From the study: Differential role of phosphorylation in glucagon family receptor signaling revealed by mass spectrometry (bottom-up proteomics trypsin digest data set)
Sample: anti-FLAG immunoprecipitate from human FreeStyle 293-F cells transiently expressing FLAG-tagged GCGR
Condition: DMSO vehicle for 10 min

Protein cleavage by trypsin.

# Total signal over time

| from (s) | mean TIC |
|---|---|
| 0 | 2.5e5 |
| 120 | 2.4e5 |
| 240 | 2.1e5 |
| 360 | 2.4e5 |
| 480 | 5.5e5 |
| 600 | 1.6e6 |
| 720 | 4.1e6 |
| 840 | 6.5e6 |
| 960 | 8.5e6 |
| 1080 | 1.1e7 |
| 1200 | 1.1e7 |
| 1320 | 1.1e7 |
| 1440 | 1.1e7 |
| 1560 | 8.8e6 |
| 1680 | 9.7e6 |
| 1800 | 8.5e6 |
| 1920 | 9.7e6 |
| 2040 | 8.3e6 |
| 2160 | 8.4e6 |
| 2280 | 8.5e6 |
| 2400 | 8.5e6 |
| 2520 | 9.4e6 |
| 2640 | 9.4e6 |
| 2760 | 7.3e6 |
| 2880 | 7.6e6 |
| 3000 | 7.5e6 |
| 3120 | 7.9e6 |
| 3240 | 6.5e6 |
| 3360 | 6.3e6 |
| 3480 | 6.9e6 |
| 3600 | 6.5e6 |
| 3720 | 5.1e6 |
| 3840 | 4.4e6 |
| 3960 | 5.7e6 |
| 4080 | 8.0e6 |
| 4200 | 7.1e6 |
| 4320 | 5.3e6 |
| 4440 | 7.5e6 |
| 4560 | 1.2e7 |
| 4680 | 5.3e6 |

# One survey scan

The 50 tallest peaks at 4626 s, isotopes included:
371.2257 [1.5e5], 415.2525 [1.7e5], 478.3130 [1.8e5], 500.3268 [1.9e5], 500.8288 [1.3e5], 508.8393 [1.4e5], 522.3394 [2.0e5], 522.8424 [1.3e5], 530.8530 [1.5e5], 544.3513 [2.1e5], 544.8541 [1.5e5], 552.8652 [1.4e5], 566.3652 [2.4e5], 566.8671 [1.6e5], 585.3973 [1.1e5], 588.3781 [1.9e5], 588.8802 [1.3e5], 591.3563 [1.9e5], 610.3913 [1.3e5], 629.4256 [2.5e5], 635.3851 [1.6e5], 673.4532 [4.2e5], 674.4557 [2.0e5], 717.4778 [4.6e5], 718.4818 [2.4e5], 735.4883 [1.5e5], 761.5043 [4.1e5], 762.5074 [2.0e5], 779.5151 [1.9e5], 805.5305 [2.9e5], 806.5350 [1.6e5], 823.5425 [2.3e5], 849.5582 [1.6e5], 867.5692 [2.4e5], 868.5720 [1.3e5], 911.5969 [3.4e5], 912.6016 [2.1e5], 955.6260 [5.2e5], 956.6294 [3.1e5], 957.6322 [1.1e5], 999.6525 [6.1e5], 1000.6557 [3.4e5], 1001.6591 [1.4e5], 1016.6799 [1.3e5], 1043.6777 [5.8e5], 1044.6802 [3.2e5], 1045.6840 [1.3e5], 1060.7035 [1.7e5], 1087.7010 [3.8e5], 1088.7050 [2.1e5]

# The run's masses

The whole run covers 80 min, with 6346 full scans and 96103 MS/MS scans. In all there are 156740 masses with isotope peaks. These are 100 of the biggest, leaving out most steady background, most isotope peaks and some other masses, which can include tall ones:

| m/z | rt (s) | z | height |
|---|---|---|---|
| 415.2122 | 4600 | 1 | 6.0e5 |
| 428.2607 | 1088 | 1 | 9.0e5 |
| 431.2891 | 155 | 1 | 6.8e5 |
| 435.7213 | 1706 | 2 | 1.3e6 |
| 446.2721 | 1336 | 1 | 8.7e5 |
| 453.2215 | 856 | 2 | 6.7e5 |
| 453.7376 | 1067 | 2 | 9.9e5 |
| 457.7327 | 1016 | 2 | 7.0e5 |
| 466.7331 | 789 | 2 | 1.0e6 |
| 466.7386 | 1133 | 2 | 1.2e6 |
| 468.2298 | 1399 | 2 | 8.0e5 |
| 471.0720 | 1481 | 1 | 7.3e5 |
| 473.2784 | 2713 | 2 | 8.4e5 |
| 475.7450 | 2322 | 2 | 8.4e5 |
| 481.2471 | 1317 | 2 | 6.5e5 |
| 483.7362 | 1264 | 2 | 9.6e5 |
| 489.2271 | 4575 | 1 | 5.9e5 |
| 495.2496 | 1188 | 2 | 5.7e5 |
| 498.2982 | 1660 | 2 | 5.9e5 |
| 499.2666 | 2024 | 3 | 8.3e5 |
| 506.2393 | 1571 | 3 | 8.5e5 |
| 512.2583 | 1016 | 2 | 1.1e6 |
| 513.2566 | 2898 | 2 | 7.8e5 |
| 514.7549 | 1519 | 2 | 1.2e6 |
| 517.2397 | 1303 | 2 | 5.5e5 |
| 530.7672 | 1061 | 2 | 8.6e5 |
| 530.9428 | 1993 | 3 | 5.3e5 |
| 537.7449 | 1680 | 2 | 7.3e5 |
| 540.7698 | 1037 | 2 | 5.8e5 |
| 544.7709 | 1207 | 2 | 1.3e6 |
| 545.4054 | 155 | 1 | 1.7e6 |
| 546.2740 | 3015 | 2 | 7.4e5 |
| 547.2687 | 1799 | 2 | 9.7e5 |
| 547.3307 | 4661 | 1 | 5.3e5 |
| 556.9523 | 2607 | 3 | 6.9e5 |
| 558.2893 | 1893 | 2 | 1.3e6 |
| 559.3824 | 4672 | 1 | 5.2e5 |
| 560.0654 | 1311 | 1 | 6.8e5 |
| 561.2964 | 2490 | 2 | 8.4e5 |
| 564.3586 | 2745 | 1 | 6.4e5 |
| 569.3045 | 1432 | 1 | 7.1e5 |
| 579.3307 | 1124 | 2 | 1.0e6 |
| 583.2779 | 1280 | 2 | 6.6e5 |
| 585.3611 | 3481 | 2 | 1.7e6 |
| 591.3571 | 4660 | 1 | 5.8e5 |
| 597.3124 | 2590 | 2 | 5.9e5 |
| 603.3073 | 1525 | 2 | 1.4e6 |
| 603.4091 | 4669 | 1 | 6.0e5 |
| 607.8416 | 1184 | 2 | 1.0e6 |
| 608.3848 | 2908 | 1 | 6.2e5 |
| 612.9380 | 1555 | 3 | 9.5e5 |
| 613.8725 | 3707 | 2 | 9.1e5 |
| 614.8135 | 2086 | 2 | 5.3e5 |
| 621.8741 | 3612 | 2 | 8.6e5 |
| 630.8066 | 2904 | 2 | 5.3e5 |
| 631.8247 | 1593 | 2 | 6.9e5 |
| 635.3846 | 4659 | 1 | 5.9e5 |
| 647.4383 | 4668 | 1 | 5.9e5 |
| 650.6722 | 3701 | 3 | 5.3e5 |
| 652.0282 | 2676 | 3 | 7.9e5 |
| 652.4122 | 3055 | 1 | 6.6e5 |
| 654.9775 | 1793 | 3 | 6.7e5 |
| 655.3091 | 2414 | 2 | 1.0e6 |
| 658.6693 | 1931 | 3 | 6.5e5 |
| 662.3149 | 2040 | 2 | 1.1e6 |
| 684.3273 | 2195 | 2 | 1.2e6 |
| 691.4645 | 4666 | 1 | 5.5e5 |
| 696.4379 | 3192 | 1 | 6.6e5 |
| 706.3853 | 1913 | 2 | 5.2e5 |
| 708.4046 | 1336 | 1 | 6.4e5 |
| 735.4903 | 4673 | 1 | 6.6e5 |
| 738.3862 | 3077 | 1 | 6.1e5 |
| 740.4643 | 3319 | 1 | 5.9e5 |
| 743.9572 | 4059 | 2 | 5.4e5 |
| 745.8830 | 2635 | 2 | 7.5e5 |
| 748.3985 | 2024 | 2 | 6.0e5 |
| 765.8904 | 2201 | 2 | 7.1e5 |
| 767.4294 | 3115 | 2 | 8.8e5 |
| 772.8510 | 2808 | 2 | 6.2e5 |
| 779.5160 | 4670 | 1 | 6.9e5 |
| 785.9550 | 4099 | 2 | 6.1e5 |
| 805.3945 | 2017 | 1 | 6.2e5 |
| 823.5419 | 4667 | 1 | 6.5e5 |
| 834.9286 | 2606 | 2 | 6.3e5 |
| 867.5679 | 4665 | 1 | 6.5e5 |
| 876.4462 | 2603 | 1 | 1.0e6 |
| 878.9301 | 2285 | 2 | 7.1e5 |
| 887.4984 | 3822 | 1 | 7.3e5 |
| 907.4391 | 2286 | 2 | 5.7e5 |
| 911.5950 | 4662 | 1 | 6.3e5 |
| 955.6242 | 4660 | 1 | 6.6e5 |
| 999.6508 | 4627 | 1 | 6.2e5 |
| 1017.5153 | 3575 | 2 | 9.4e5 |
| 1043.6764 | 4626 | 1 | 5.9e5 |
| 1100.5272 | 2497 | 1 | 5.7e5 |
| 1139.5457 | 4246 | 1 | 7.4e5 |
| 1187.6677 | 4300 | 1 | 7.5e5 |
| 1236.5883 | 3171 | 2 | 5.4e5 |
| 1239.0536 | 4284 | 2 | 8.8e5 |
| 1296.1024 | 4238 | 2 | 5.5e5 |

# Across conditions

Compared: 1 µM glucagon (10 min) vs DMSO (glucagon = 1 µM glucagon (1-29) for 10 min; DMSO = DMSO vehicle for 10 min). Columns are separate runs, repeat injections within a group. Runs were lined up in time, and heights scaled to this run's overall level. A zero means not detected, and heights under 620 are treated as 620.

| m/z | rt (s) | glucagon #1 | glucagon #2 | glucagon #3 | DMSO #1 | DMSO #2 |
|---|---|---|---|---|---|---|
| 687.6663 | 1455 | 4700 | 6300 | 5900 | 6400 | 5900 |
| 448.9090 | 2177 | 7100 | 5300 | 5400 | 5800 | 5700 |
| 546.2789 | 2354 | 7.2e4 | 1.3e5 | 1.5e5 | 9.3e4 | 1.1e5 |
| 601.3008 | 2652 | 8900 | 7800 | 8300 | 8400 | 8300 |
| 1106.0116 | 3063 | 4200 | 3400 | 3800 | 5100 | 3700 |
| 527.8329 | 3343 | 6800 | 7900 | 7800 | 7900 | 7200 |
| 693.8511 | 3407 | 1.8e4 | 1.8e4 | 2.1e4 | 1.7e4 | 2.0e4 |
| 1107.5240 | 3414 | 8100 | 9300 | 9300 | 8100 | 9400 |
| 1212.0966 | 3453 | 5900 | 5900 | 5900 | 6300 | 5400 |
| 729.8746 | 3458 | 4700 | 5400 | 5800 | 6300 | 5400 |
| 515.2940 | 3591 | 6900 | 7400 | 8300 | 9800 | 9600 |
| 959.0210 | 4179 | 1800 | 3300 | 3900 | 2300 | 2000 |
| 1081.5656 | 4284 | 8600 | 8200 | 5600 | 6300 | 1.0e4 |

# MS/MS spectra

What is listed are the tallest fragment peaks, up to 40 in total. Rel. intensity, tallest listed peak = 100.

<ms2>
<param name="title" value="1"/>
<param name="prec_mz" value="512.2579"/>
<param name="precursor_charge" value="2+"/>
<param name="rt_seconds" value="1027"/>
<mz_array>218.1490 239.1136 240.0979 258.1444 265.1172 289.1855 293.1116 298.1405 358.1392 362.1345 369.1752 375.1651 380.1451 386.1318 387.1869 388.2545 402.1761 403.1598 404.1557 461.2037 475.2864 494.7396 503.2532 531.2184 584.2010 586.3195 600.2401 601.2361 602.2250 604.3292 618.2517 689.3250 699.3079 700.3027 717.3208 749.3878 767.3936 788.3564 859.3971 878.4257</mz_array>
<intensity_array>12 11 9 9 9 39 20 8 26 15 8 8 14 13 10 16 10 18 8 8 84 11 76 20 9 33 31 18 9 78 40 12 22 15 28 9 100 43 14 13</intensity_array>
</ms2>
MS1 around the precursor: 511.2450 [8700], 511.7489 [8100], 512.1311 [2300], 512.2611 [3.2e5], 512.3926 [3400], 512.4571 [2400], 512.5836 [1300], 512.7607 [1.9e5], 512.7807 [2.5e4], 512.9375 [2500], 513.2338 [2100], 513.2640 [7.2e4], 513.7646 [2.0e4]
ID: QQYESVAAK - 0.99
Peak assignments: 218.1490 is y2, 239.1136 is b2-H2O, 240.0979 is b2-NH3, 258.1444 is int. SVA, 265.1172 is int. YE-CO, 289.1855 is y3, 293.1116 is int. YE, 362.1345 is int. YES-H2O, 380.1451 is int. YES, 387.1869 is int. ESVA, 388.2545 is y4, 402.1761 is b3-H2O, 403.1598 is b3-NH3, 475.2864 is y5, 503.2532 is precursor-H2O++, 531.2184 is b4-H2O, 586.3195 is y6-H2O, 604.3292 is y6, 618.2517 is b5-H2O, 717.3208 is b6-H2O, 749.3878 is y7-H2O, 767.3936 is y7, 788.3564 is b7-H2O, 859.3971 is b8-H2O, 878.4257 is y8-NH3

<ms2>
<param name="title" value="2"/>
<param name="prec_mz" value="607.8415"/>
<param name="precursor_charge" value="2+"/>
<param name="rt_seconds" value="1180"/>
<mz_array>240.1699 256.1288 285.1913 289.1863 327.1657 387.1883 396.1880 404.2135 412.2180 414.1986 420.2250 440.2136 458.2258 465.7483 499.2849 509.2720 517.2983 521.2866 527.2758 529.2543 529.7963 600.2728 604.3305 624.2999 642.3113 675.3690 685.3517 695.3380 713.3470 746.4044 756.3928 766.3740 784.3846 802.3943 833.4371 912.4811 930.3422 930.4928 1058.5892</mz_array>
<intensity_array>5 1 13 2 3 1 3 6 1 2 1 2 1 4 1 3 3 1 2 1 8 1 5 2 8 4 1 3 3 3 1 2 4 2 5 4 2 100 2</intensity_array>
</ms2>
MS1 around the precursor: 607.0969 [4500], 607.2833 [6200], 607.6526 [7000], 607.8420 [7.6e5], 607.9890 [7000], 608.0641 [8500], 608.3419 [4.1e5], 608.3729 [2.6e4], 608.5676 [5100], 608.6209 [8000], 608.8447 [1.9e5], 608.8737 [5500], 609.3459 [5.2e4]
ID: [Carbamidomethyl]-VKPSAASIDAAK - 0.85 / other - 0.15
Peak assignments: 256.1288 is int. PSA, 285.1913 is b2, 289.1863 is y3, 327.1657 is int. PSAA, 387.1883 is y4-NH3, 404.2135 is y4, 414.1986 is int. PSAAS, 465.7483 is y10++, 499.2849 is y5-H2O, 517.2983 is y5, 521.2866 is y11-NH3++, 529.7963 is y11++, 604.3305 is y6, 675.3690 is y7, 746.4044 is y8, 833.4371 is y9, 912.4811 is y10-H2O, 930.4928 is y10, 1058.5892 is y11

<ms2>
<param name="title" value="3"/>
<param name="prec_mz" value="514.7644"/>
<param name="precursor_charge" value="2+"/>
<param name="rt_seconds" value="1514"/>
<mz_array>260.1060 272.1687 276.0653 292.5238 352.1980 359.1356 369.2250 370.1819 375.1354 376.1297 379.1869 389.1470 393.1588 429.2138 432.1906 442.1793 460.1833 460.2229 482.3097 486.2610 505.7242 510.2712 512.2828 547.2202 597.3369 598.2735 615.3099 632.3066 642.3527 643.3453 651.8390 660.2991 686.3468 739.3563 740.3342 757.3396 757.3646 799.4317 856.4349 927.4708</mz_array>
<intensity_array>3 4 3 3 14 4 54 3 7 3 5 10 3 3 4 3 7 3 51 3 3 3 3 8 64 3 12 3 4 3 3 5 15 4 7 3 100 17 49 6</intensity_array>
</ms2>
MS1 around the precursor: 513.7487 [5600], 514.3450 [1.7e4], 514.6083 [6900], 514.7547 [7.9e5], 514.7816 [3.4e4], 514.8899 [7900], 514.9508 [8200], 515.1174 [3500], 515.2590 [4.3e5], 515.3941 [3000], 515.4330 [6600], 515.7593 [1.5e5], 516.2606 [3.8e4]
ID: TAVC[Carbamidomethyl]DIPPR - 0.99
Peak assignments: 260.1060 is int. VC[Carbamidomethyl], 272.1687 is y2, 276.0653 is int. C[Carbamidomethyl]D, 352.1980 is y3-NH3, 369.2250 is y3, 370.1819 is y6-H2O++, 375.1354 is int. VC[Carbamidomethyl]D, 379.1869 is y6++, 389.1470 is int. C[Carbamidomethyl]DI, 432.1906 is b4, 482.3097 is y4, 547.2202 is b5, 597.3369 is y5, 632.3066 is a6, 660.2991 is b6, 740.3342 is y6-NH3, 757.3646 is b7, 856.4349 is y7, 927.4708 is y8

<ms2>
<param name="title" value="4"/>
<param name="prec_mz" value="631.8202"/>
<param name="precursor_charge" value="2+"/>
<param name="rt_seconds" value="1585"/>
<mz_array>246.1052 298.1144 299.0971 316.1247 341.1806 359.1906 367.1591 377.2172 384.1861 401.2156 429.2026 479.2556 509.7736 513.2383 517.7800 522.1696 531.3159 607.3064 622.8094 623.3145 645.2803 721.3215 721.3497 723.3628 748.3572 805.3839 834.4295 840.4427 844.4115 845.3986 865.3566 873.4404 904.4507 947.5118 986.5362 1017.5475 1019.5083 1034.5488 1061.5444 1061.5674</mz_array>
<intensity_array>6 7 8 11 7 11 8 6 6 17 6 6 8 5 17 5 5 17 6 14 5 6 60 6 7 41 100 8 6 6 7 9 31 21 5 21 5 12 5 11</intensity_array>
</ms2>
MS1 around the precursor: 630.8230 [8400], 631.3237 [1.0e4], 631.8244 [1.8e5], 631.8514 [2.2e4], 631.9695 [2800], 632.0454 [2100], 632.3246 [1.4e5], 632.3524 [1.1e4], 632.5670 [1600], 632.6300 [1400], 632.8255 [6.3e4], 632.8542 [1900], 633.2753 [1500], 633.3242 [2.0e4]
ID: SNNIINETTTR - 0.99
Peak assignments: 298.1144 is b3-H2O, 299.0971 is b3-NH3, 316.1247 is b3, 377.2172 is y3, 401.2156 is a4, 429.2026 is b4, 607.3064 is y5, 622.8094 is precursor-H2O++, 623.3145 is precursor-NH3++, 721.3497 is y6, 834.4295 is y7, 947.5118 is y8, 1061.5674 is y9

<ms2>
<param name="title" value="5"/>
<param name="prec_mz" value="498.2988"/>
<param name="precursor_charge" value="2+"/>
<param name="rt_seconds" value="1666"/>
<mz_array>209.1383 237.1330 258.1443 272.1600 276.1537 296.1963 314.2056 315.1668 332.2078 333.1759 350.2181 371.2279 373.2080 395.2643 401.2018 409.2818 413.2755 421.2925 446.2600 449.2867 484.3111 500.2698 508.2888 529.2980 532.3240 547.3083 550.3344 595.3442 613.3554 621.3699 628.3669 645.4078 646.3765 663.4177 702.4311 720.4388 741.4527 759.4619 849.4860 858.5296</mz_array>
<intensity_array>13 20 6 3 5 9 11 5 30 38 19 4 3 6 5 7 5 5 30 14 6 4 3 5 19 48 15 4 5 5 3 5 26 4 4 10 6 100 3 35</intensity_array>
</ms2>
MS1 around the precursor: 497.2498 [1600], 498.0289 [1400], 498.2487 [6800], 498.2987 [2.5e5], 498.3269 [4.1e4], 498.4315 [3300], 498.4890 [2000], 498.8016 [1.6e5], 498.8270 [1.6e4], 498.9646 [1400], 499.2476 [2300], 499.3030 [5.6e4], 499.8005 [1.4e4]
ID: HVLVTLGEK - 0.99
Peak assignments: 209.1383 is a2, 237.1330 is b2, 258.1443 is y2-H2O, 272.1600 is int. TLG, 276.1537 is y2, 296.1963 is int. LVT-H2O, 314.2056 is int. LVT, 315.1668 is y3-H2O, 333.1759 is y3, 350.2181 is b3, 371.2279 is y7-H2O++, 401.2018 is int. TLGE, 413.2755 is int. VLVT, 421.2925 is a4, 446.2600 is y4, 449.2867 is b4, 529.2980 is y5-H2O, 532.3240 is b5-H2O, 547.3083 is y5, 550.3344 is b5, 628.3669 is y6-H2O, 645.4078 is b6-H2O, 646.3765 is y6, 663.4177 is b6, 702.4311 is b7-H2O, 720.4388 is b7, 741.4527 is y7-H2O, 759.4619 is y7, 849.4860 is b8, 858.5296 is y8

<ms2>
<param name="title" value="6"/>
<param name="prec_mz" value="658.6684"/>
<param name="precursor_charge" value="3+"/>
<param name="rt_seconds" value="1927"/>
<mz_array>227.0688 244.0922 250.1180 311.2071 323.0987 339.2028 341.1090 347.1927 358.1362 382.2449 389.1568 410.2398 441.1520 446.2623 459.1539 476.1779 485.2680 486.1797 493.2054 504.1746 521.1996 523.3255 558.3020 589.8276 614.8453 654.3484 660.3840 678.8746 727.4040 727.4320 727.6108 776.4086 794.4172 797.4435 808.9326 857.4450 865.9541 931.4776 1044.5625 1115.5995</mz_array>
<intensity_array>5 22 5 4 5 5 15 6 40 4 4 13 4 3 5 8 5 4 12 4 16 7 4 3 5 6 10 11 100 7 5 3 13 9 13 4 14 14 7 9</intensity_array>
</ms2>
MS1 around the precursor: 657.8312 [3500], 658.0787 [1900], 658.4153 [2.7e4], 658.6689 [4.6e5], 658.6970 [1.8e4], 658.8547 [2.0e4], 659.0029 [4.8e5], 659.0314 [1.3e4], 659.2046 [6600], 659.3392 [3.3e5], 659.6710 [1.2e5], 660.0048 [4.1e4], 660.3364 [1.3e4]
ID: DQNYPGAIAIHHPNVAEK - 0.99
Peak assignments: 227.0688 is b2-NH3, 244.0922 is b2, 339.2028 is int. PGAI, 341.1090 is b3-NH3, 347.1927 is y3, 358.1362 is b3, 410.2398 is int. PGAIA, 446.2623 is y4, 493.2054 is a4, 504.1746 is b4-NH3, 521.1996 is b4, 523.3255 is int. PGAIAI, 558.3020 is y10++, 614.8453 is y11++, 678.8746 is y13++, 727.4040 is y14++, 776.4086 is y7-H2O, 794.4172 is y7, 808.9326 is y15++, 857.4450 is y16-NH3++, 865.9541 is y16++, 931.4776 is y8, 1044.5625 is y9, 1115.5995 is y10

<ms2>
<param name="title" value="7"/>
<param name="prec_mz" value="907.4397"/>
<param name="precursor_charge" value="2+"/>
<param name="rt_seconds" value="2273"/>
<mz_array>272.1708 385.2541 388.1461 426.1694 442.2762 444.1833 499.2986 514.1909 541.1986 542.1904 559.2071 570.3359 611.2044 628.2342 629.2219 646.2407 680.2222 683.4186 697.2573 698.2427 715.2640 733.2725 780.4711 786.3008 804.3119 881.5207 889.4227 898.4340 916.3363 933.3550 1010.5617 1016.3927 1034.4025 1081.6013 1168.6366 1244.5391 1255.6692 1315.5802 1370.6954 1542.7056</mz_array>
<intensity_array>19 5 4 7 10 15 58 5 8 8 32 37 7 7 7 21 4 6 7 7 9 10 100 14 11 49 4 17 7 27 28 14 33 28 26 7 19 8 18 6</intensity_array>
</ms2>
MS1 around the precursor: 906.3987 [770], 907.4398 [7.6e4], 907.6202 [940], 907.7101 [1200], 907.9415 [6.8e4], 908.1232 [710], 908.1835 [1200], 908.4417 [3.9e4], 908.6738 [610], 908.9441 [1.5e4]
ID: [Carbamidomethyl]-GGGSQDSSAETPLAGGLPR - 0.50 / other - 0.50
Peak assignments: 272.1708 is y2, 385.2541 is y3, 388.1461 is int. GSQD, 426.1694 is b5-H2O, 442.2762 is y4, 444.1833 is b5, 499.2986 is y5, 541.1986 is b6-H2O, 542.1904 is b6-NH3, 559.2071 is b6, 570.3359 is y6, 628.2342 is b7-H2O, 629.2219 is b7-NH3, 646.2407 is b7, 683.4186 is y7, 715.2640 is b8-H2O, 733.2725 is b8, 780.4711 is y8, 786.3008 is b9-H2O, 804.3119 is b9, 881.5207 is y9, 898.4340 is precursor-H2O++, 916.3363 is b10-NH3, 933.3550 is b10, 1010.5617 is y10, 1016.3927 is b11-H2O, 1034.4025 is b11, 1081.6013 is y11, 1168.6366 is y12, 1244.5391 is b13, 1255.6692 is y13, 1315.5802 is b14, 1370.6954 is y14, 1542.7056 is b17

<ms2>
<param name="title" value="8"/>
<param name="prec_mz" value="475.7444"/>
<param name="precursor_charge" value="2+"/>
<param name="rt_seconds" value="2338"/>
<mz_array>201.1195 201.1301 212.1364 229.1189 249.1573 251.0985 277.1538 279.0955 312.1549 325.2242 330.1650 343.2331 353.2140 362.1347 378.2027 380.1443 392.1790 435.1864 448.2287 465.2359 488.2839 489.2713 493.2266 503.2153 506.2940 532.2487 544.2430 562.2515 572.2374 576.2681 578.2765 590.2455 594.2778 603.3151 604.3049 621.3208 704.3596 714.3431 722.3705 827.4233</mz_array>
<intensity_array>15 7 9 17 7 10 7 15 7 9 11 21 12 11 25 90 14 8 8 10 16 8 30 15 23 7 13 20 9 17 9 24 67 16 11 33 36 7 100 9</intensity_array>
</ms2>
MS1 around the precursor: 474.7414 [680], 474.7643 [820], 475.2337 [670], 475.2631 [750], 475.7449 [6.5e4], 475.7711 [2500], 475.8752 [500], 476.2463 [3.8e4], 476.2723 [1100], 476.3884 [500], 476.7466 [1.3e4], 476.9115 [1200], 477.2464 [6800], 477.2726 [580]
ID: EVTMELTK - 0.90
Peak assignments: 201.1195 is a2, 229.1189 is b2, 312.1549 is b3-H2O, 330.1650 is b3, 343.2331 is y3-H2O, 362.1347 is int. TME, 562.2515 is a5, 572.2374 is b5-H2O, 590.2455 is b5, 603.3151 is y5-H2O, 604.3049 is y5-NH3, 621.3208 is y5, 704.3596 is y6-H2O, 722.3705 is y6

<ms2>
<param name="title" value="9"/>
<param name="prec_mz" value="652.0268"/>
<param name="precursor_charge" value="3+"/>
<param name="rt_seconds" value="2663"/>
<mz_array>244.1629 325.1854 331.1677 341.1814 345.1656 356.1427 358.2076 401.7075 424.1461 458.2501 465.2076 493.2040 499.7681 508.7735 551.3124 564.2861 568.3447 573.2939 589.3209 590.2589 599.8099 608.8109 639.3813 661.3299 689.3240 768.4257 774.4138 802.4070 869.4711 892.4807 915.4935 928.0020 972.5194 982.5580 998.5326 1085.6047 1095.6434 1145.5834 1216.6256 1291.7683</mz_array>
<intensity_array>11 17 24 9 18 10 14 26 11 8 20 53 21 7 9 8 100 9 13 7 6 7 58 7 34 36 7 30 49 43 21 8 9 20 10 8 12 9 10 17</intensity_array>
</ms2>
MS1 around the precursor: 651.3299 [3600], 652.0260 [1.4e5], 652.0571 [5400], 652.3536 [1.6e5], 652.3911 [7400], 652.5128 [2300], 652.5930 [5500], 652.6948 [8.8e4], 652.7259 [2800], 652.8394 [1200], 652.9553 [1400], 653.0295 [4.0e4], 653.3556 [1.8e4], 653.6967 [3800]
ID: VAPEEHPVLLTEAPLNPK - 0.95
Peak assignments: 244.1629 is y2, 325.1854 is int. PLN, 341.1814 is y3-NH3, 356.1427 is int. PEE, 358.2076 is y3, 493.2040 is int. PEEH, 551.3124 is y5-NH3, 568.3447 is y5, 590.2589 is int. PEEHP, 639.3813 is y6, 689.3240 is int. PEEHPV, 768.4257 is y7, 869.4711 is y8, 892.4807 is y16++, 928.0020 is y17++, 972.5194 is b9, 982.5580 is y9, 1085.6047 is b10, 1095.6434 is y10, 1291.7683 is y12

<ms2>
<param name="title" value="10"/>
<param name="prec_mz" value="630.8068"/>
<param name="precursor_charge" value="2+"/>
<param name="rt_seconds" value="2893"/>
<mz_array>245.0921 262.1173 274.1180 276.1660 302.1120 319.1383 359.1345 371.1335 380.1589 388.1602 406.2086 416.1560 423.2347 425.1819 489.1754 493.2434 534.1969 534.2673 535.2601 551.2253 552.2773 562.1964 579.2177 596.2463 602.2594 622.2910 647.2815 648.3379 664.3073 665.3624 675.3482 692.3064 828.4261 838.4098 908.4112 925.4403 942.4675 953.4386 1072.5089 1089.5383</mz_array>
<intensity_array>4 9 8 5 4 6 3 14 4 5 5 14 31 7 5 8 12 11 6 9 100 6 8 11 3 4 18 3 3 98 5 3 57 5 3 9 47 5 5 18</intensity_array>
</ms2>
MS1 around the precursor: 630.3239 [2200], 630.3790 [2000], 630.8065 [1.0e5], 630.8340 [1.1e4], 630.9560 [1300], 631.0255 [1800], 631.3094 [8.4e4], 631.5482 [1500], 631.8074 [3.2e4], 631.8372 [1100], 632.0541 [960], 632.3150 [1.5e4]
ID: GNFNYIEFTR - 0.99
Peak assignments: 262.1173 is int. NF, 276.1660 is y2, 302.1120 is b3-NH3, 319.1383 is b3, 406.2086 is y3-NH3, 416.1560 is b4-NH3, 423.2347 is y3, 425.1819 is int. FNY, 534.2673 is y4-H2O, 552.2773 is y4, 579.2177 is b5-NH3, 596.2463 is b5, 622.2910 is precursor-NH3++, 648.3379 is y5-NH3, 665.3624 is y5, 692.3064 is b6-NH3, 828.4261 is y6, 925.4403 is y7-NH3, 942.4675 is y7, 1072.5089 is y8-NH3, 1089.5383 is y8

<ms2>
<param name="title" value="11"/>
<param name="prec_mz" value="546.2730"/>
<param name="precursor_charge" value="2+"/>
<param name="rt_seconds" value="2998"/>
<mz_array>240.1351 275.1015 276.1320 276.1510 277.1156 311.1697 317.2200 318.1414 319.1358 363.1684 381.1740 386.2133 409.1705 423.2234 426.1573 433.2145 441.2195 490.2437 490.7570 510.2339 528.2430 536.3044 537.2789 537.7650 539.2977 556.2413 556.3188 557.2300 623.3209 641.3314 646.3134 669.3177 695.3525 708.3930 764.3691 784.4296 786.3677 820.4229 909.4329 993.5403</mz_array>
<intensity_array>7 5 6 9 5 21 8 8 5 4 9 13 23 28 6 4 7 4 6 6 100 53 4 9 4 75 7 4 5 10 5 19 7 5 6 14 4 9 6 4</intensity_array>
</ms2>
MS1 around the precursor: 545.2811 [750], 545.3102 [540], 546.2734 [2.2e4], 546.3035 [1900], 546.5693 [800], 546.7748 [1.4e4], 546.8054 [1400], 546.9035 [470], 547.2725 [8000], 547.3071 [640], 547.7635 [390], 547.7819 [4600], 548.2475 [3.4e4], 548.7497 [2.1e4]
ID: SPEQNLFEK - 0.80 / other - 0.20
Peak assignments: 276.1510 is y2, 423.2234 is y3, 528.2430 is a5, 536.3044 is y4, 537.7650 is precursor-NH3++, 556.2413 is b5, 669.3177 is b6

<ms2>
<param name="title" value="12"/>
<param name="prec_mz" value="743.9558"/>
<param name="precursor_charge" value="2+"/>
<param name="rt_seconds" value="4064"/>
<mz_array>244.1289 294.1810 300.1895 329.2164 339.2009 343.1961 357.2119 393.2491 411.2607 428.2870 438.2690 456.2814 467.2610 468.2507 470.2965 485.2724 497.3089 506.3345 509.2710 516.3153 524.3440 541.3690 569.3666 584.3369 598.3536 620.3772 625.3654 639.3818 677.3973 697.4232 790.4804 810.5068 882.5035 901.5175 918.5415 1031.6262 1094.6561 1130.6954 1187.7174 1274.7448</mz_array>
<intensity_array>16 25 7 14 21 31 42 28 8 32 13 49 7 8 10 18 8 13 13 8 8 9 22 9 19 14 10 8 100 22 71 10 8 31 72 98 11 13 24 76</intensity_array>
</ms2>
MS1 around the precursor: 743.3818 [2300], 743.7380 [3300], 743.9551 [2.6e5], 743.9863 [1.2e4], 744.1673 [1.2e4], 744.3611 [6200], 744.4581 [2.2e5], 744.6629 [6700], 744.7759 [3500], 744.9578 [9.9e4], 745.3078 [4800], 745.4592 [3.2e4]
ID: VISGVLQLGNIVFK - 0.99
Peak assignments: 244.1289 is int. SGV, 294.1810 is y2, 300.1895 is b3, 329.2164 is a4, 339.2009 is b4-H2O, 357.2119 is b4, 393.2491 is y3, 428.2870 is a5, 438.2690 is b5-H2O, 456.2814 is b5, 506.3345 is y4, 516.3153 is y9++, 541.3690 is a6, 569.3666 is b6, 620.3772 is y5, 677.3973 is y6, 697.4232 is b7, 790.4804 is y7, 810.5068 is b8, 901.5175 is y8-NH3, 918.5415 is y8, 1031.6262 is y9, 1094.6561 is b11, 1130.6954 is y10, 1187.7174 is y11, 1274.7448 is y12

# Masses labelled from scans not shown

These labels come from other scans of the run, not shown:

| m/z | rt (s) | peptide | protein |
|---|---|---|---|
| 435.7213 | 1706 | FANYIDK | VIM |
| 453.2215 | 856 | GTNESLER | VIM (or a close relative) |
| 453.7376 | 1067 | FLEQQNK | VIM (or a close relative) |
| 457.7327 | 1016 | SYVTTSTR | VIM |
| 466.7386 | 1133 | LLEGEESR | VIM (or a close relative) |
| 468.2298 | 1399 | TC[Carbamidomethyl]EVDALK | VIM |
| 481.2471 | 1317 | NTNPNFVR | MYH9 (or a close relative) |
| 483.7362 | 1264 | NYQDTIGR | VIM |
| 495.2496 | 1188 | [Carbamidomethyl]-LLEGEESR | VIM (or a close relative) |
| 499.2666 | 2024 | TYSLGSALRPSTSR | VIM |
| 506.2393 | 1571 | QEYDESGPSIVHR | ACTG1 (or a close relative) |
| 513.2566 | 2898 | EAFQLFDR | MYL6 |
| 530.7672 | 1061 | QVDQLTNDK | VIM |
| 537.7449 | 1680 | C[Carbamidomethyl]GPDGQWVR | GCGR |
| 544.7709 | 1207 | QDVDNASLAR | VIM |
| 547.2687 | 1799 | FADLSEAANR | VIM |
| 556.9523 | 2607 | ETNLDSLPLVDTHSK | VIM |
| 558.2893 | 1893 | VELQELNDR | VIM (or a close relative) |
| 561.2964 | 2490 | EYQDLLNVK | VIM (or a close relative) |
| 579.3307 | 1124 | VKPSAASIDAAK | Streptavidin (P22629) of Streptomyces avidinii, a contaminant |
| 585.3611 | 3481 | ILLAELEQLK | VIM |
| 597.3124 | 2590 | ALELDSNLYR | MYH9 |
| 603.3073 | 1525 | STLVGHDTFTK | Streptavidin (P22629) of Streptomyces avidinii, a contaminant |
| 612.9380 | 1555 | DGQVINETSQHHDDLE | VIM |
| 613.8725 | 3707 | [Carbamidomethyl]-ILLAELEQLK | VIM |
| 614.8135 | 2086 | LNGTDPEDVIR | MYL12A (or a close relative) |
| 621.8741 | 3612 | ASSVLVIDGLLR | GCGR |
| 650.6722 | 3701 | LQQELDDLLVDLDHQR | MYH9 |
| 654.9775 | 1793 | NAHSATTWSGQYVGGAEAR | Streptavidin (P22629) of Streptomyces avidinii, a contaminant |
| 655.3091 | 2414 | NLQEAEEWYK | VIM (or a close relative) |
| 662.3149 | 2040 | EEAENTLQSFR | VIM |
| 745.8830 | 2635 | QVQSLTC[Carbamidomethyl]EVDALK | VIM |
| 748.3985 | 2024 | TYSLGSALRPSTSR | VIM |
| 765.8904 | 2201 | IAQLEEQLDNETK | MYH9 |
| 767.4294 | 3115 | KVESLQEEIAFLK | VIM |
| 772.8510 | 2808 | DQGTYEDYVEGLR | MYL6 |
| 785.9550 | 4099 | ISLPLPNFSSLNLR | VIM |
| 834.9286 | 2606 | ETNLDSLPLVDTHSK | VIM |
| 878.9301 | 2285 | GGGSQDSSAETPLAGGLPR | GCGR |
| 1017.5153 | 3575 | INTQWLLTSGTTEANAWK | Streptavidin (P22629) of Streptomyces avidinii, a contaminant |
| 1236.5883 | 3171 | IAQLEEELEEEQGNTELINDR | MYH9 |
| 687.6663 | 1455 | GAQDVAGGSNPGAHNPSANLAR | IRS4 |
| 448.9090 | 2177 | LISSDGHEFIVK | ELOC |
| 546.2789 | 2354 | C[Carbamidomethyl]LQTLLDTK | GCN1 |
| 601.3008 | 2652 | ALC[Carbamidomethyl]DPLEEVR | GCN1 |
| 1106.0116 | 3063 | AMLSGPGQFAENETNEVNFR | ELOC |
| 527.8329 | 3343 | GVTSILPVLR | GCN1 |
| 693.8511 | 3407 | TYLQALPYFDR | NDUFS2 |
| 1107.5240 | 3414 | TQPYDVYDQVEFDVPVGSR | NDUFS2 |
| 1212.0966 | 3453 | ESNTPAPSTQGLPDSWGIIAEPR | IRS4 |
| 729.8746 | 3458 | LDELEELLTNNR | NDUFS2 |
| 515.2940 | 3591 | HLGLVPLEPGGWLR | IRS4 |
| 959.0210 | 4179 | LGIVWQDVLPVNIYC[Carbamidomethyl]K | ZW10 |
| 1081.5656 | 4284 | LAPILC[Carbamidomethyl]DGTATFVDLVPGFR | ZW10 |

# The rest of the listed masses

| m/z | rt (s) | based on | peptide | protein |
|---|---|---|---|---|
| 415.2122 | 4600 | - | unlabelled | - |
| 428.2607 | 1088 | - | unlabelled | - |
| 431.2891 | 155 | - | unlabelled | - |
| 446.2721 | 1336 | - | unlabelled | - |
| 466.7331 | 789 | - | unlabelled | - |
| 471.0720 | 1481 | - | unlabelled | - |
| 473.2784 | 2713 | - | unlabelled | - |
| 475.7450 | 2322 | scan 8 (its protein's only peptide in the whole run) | EVTMELTK | TTYH2 (rests on one peptide) |
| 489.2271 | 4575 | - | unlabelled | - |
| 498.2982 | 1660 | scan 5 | HVLVTLGEK | MYL6 |
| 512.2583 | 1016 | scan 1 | QQYESVAAK | VIM |
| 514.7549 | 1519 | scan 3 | TAVC[Carbamidomethyl]DIPPR | TUBB (or a close relative) |
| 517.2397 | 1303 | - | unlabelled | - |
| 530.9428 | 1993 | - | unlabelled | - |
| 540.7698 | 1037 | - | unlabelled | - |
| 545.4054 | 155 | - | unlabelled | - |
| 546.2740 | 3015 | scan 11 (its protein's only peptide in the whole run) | SPEQNLFEK (uncertain) | PANX2, if the peptide is right (rests on one peptide) |
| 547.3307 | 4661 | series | probably an ethoxylated polymer, in a series 44.026 Da apart in neutral mass | - |
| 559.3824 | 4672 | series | probably an ethoxylated polymer, in a series 44.026 Da apart in neutral mass | - |
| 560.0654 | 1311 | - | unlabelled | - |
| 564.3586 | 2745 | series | probably an ethoxylated polymer, in a series 44.026 Da apart in neutral mass | - |
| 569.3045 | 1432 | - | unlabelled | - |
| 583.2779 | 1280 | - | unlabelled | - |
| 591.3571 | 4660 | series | probably an ethoxylated polymer, in a series 44.026 Da apart in neutral mass | - |
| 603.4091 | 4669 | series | probably an ethoxylated polymer, in a series 44.026 Da apart in neutral mass | - |
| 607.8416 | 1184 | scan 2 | [Carbamidomethyl]-VKPSAASIDAAK | Streptavidin (P22629) of Streptomyces avidinii, a contaminant |
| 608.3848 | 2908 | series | probably an ethoxylated polymer, in a series 44.026 Da apart in neutral mass | - |
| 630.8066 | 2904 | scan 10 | GNFNYIEFTR | MYL12A (or a close relative) |
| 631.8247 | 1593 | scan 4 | SNNIINETTTR | SMC4 |
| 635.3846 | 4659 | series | probably an ethoxylated polymer, in a series 44.026 Da apart in neutral mass | - |
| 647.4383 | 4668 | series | probably an ethoxylated polymer, in a series 44.026 Da apart in neutral mass | - |
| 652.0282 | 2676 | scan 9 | VAPEEHPVLLTEAPLNPK | ACTG1 (or a close relative) |
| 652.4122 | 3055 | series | probably an ethoxylated polymer, in a series 44.026 Da apart in neutral mass | - |
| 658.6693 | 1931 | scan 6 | DQNYPGAIAIHHPNVAEK | Protease 1 (P15636) of Achromobacter lyticus, a contaminant |
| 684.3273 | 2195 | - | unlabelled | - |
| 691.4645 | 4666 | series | probably an ethoxylated polymer, in a series 44.026 Da apart in neutral mass | - |
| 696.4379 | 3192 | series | probably an ethoxylated polymer, in a series 44.026 Da apart in neutral mass | - |
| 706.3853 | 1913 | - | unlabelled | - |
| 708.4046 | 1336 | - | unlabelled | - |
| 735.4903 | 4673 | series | probably an ethoxylated polymer, in a series 44.026 Da apart in neutral mass | - |
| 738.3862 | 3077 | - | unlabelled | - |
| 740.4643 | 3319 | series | probably an ethoxylated polymer, in a series 44.026 Da apart in neutral mass | - |
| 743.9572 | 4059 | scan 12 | VISGVLQLGNIVFK | MYH9 |
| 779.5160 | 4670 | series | probably an ethoxylated polymer, in a series 44.026 Da apart in neutral mass | - |
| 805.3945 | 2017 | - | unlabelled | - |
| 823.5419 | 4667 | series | probably an ethoxylated polymer, in a series 44.026 Da apart in neutral mass | - |
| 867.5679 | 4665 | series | probably an ethoxylated polymer, in a series 44.026 Da apart in neutral mass | - |
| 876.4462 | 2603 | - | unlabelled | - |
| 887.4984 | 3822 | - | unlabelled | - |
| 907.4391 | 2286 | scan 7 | [Carbamidomethyl]-GGGSQDSSAETPLAGGLPR (uncertain) | GCGR, if the peptide is right |
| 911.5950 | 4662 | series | probably an ethoxylated polymer, in a series 44.026 Da apart in neutral mass | - |
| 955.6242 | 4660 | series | probably an ethoxylated polymer, in a series 44.026 Da apart in neutral mass | - |
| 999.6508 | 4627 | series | probably an ethoxylated polymer, in a series 44.026 Da apart in neutral mass | - |
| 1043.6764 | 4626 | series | probably an ethoxylated polymer, in a series 44.026 Da apart in neutral mass | - |
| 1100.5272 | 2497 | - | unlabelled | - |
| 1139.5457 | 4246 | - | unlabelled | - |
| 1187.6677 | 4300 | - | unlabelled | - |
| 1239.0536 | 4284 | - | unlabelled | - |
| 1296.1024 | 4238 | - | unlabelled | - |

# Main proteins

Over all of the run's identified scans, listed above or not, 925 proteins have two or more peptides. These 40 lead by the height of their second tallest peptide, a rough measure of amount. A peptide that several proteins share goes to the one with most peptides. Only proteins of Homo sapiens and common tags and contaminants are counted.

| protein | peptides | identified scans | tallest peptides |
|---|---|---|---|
| Vimentin (VIM, P08670) | 126 | 883 | 1.7e6 1.3e6 1.3e6 |
| Streptavidin (P22629, Streptomyces avidinii), a common contaminant | 56 | 507 | 1.4e6 1.0e6 9.4e5 |
| Actin, cytoplasmic 2 (ACTG1, P63261) | 93 | 587 | 1.2e6 9.2e5 8.5e5 |
| Myosin light polypeptide 6 (MYL6, P60660) | 27 | 179 | 9.3e5 7.8e5 6.2e5 |
| Glucagon receptor (GCGR, P47871) | 62 | 364 | 8.6e5 7.3e5 7.1e5 |
| Protease 1 (P15636, Achromobacter lyticus), a common contaminant | 52 | 364 | 1.1e6 6.9e5 4.4e5 |
| Myosin-9 (MYH9, P35579) | 292 | 1858 | 7.1e5 6.5e5 5.9e5 |
| Myosin regulatory light chain 12A (MYL12A, P19105) | 29 | 258 | 6.3e5 5.3e5 5.3e5 |
| Calmodulin-1 (CALM1, P0DP23) | 12 | 57 | 5.0e5 4.5e5 2.1e5 |
| Tubulin alpha-1A chain (TUBA1A, Q71U36) (or a close relative) | 71 | 316 | 3.6e5 3.4e5 3.3e5 |
| Myosin-10 (MYH10, P35580) | 169 | 742 | 3.2e5 3.2e5 2.4e5 |
| Tropomyosin alpha-4 chain (TPM4, P67936) | 28 | 137 | 3.9e5 2.7e5 1.8e5 |
| Isoform 2 of Tropomyosin alpha-3 chain (TPM3, P06753-2) | 20 | 83 | 2.6e5 2.4e5 2.3e5 |
| Tubulin beta chain (TUBB, P07437) | 79 | 377 | 1.2e6 2.2e5 1.7e5 |
| Heat shock 70 kDa protein 1A (HSPA1A, P0DMV8) | 68 | 287 | 2.5e5 2.1e5 1.9e5 |
| Dihydrolipoyllysine-residue acetyltransferase component of pyruvate dehydrogenase complex, mitochondrial (DLAT, P10515) | 32 | 190 | 3.0e5 2.0e5 1.4e5 |
| ADP/ATP translocase 2 (SLC25A5, P05141) | 24 | 65 | 3.9e5 1.8e5 1.0e5 |
| Tubulin alpha-1B chain (TUBA1B, P68363) (or a close relative) | 4 | 27 | 2.8e5 1.6e5 3900 |
| Acetyl-CoA carboxylase 1 (ACACA, Q13085) | 88 | 181 | 3.2e5 1.4e5 3.7e4 |
| Lipoamide acyltransferase component of branched-chain alpha-keto acid dehydrogenase complex, mitochondrial (DBT, P11182) | 34 | 180 | 1.3e5 1.2e5 1.1e5 |
| Trypsin (P00761, Sus scrofa), a common contaminant | 6 | 21 | 4.8e5 1.1e5 6.7e4 |
| Small ribosomal subunit protein eS25 (RPS25, P62851) | 4 | 20 | 1.1e5 1.1e5 7.9e4 |
| Actin, alpha cardiac muscle 1 (ACTC1, P68032) (or a close relative) | 7 | 11 | 1.4e5 1.1e5 9.6e4 |
| Methylcrotonoyl-CoA carboxylase beta chain, mitochondrial (MCCC2, Q9HCC0) | 63 | 231 | 1.9e5 1.0e5 9.1e4 |
| Histone H1.4 (H1-4, P10412) | 4 | 9 | 1.2e5 1.0e5 5.3e4 |
| Elongation factor 1-alpha 1 (EEF1A1, P68104) (or a close relative) | 31 | 86 | 1.1e5 9.9e4 5.7e4 |
| Histone H2AX (H2AX, P16104) (or a close relative) | 13 | 45 | 1.5e5 9.9e4 9.5e4 |
| Small ribosomal subunit protein eS19 (RPS19, P39019) | 10 | 36 | 9.9e4 9.9e4 6.7e4 |
| Ubiquitin-ribosomal protein eS31 fusion protein (RPS27A, P62979) | 8 | 30 | 1.1e5 9.4e4 9.3e4 |
| Stalled ribosome sensor GCN1 (GCN1, Q92616) | 64 | 113 | 1.6e5 9.3e4 3.0e4 |
| Keratin, type I cytoskeletal 18 (KRT18, P05783) | 46 | 112 | 1.3e5 9.2e4 7.3e4 |
| Ankycorbin (RAI14, Q9P0K7) | 48 | 109 | 3.6e5 9.1e4 2.9e4 |
| Dihydrolipoyllysine-residue succinyltransferase component of 2-oxoglutarate dehydrogenase complex, mitochondrial (DLST, P36957) | 17 | 60 | 9.7e4 9.0e4 6.6e4 |
| Keratin, type II cytoskeletal 8 (KRT8, P05787) | 37 | 100 | 9.7e4 8.7e4 8.7e4 |
| Small ribosomal subunit protein uS13 (RPS18, P62269) | 11 | 40 | 1.3e5 8.4e4 6.7e4 |
| Small ribosomal subunit protein uS3 (RPS3, P23396) | 21 | 67 | 1.2e5 8.0e4 5.9e4 |
| Histone H2B type 1-D (H2BC5, P58876) (or a close relative) | 5 | 24 | 2.0e5 7.3e4 4.3e4 |
| LIM domain and actin-binding protein 1 (LIMA1, Q9UHB6) | 31 | 62 | 2.1e5 6.9e4 1.9e4 |
| Protein SAAL1 (SAAL1, Q96ER3) | 27 | 47 | 1.6e5 6.8e4 2.4e4 |
| Heterogeneous nuclear ribonucleoproteins C1/C2 (HNRNPC, P07910) | 23 | 79 | 1.2e5 6.7e4 6.0e4 |

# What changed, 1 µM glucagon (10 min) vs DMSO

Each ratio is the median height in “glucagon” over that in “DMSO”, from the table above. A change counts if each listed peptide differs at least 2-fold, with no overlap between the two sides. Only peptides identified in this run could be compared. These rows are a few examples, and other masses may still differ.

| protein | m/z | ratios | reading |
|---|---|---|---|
| Centromere/kinetochore protein zw10 homolog (ZW10, O43264) | 1081.5656, 959.0210 | 1, 1.53 | not clearly different |
| Stalled ribosome sensor GCN1 (GCN1, Q92616) | 546.2789, 601.3008, 527.8329 | 1.3, 0.99, 1 | not clearly different |
| NADH dehydrogenase [ubiquinone] iron-sulfur protein 2, mitochondrial (NDUFS2, O75306) | 693.8511, 1107.5240, 729.8746 | 0.97, 1.1, 0.92 | not clearly different |
| Insulin receptor substrate 4 (IRS4, O14654) | 515.2940, 687.6663, 1212.0966 | 0.76, 0.96, 1 | not clearly different |
| Elongin-C (ELOC, Q15369) | 448.9090, 1106.0116 | 0.94, 0.86 | not clearly different |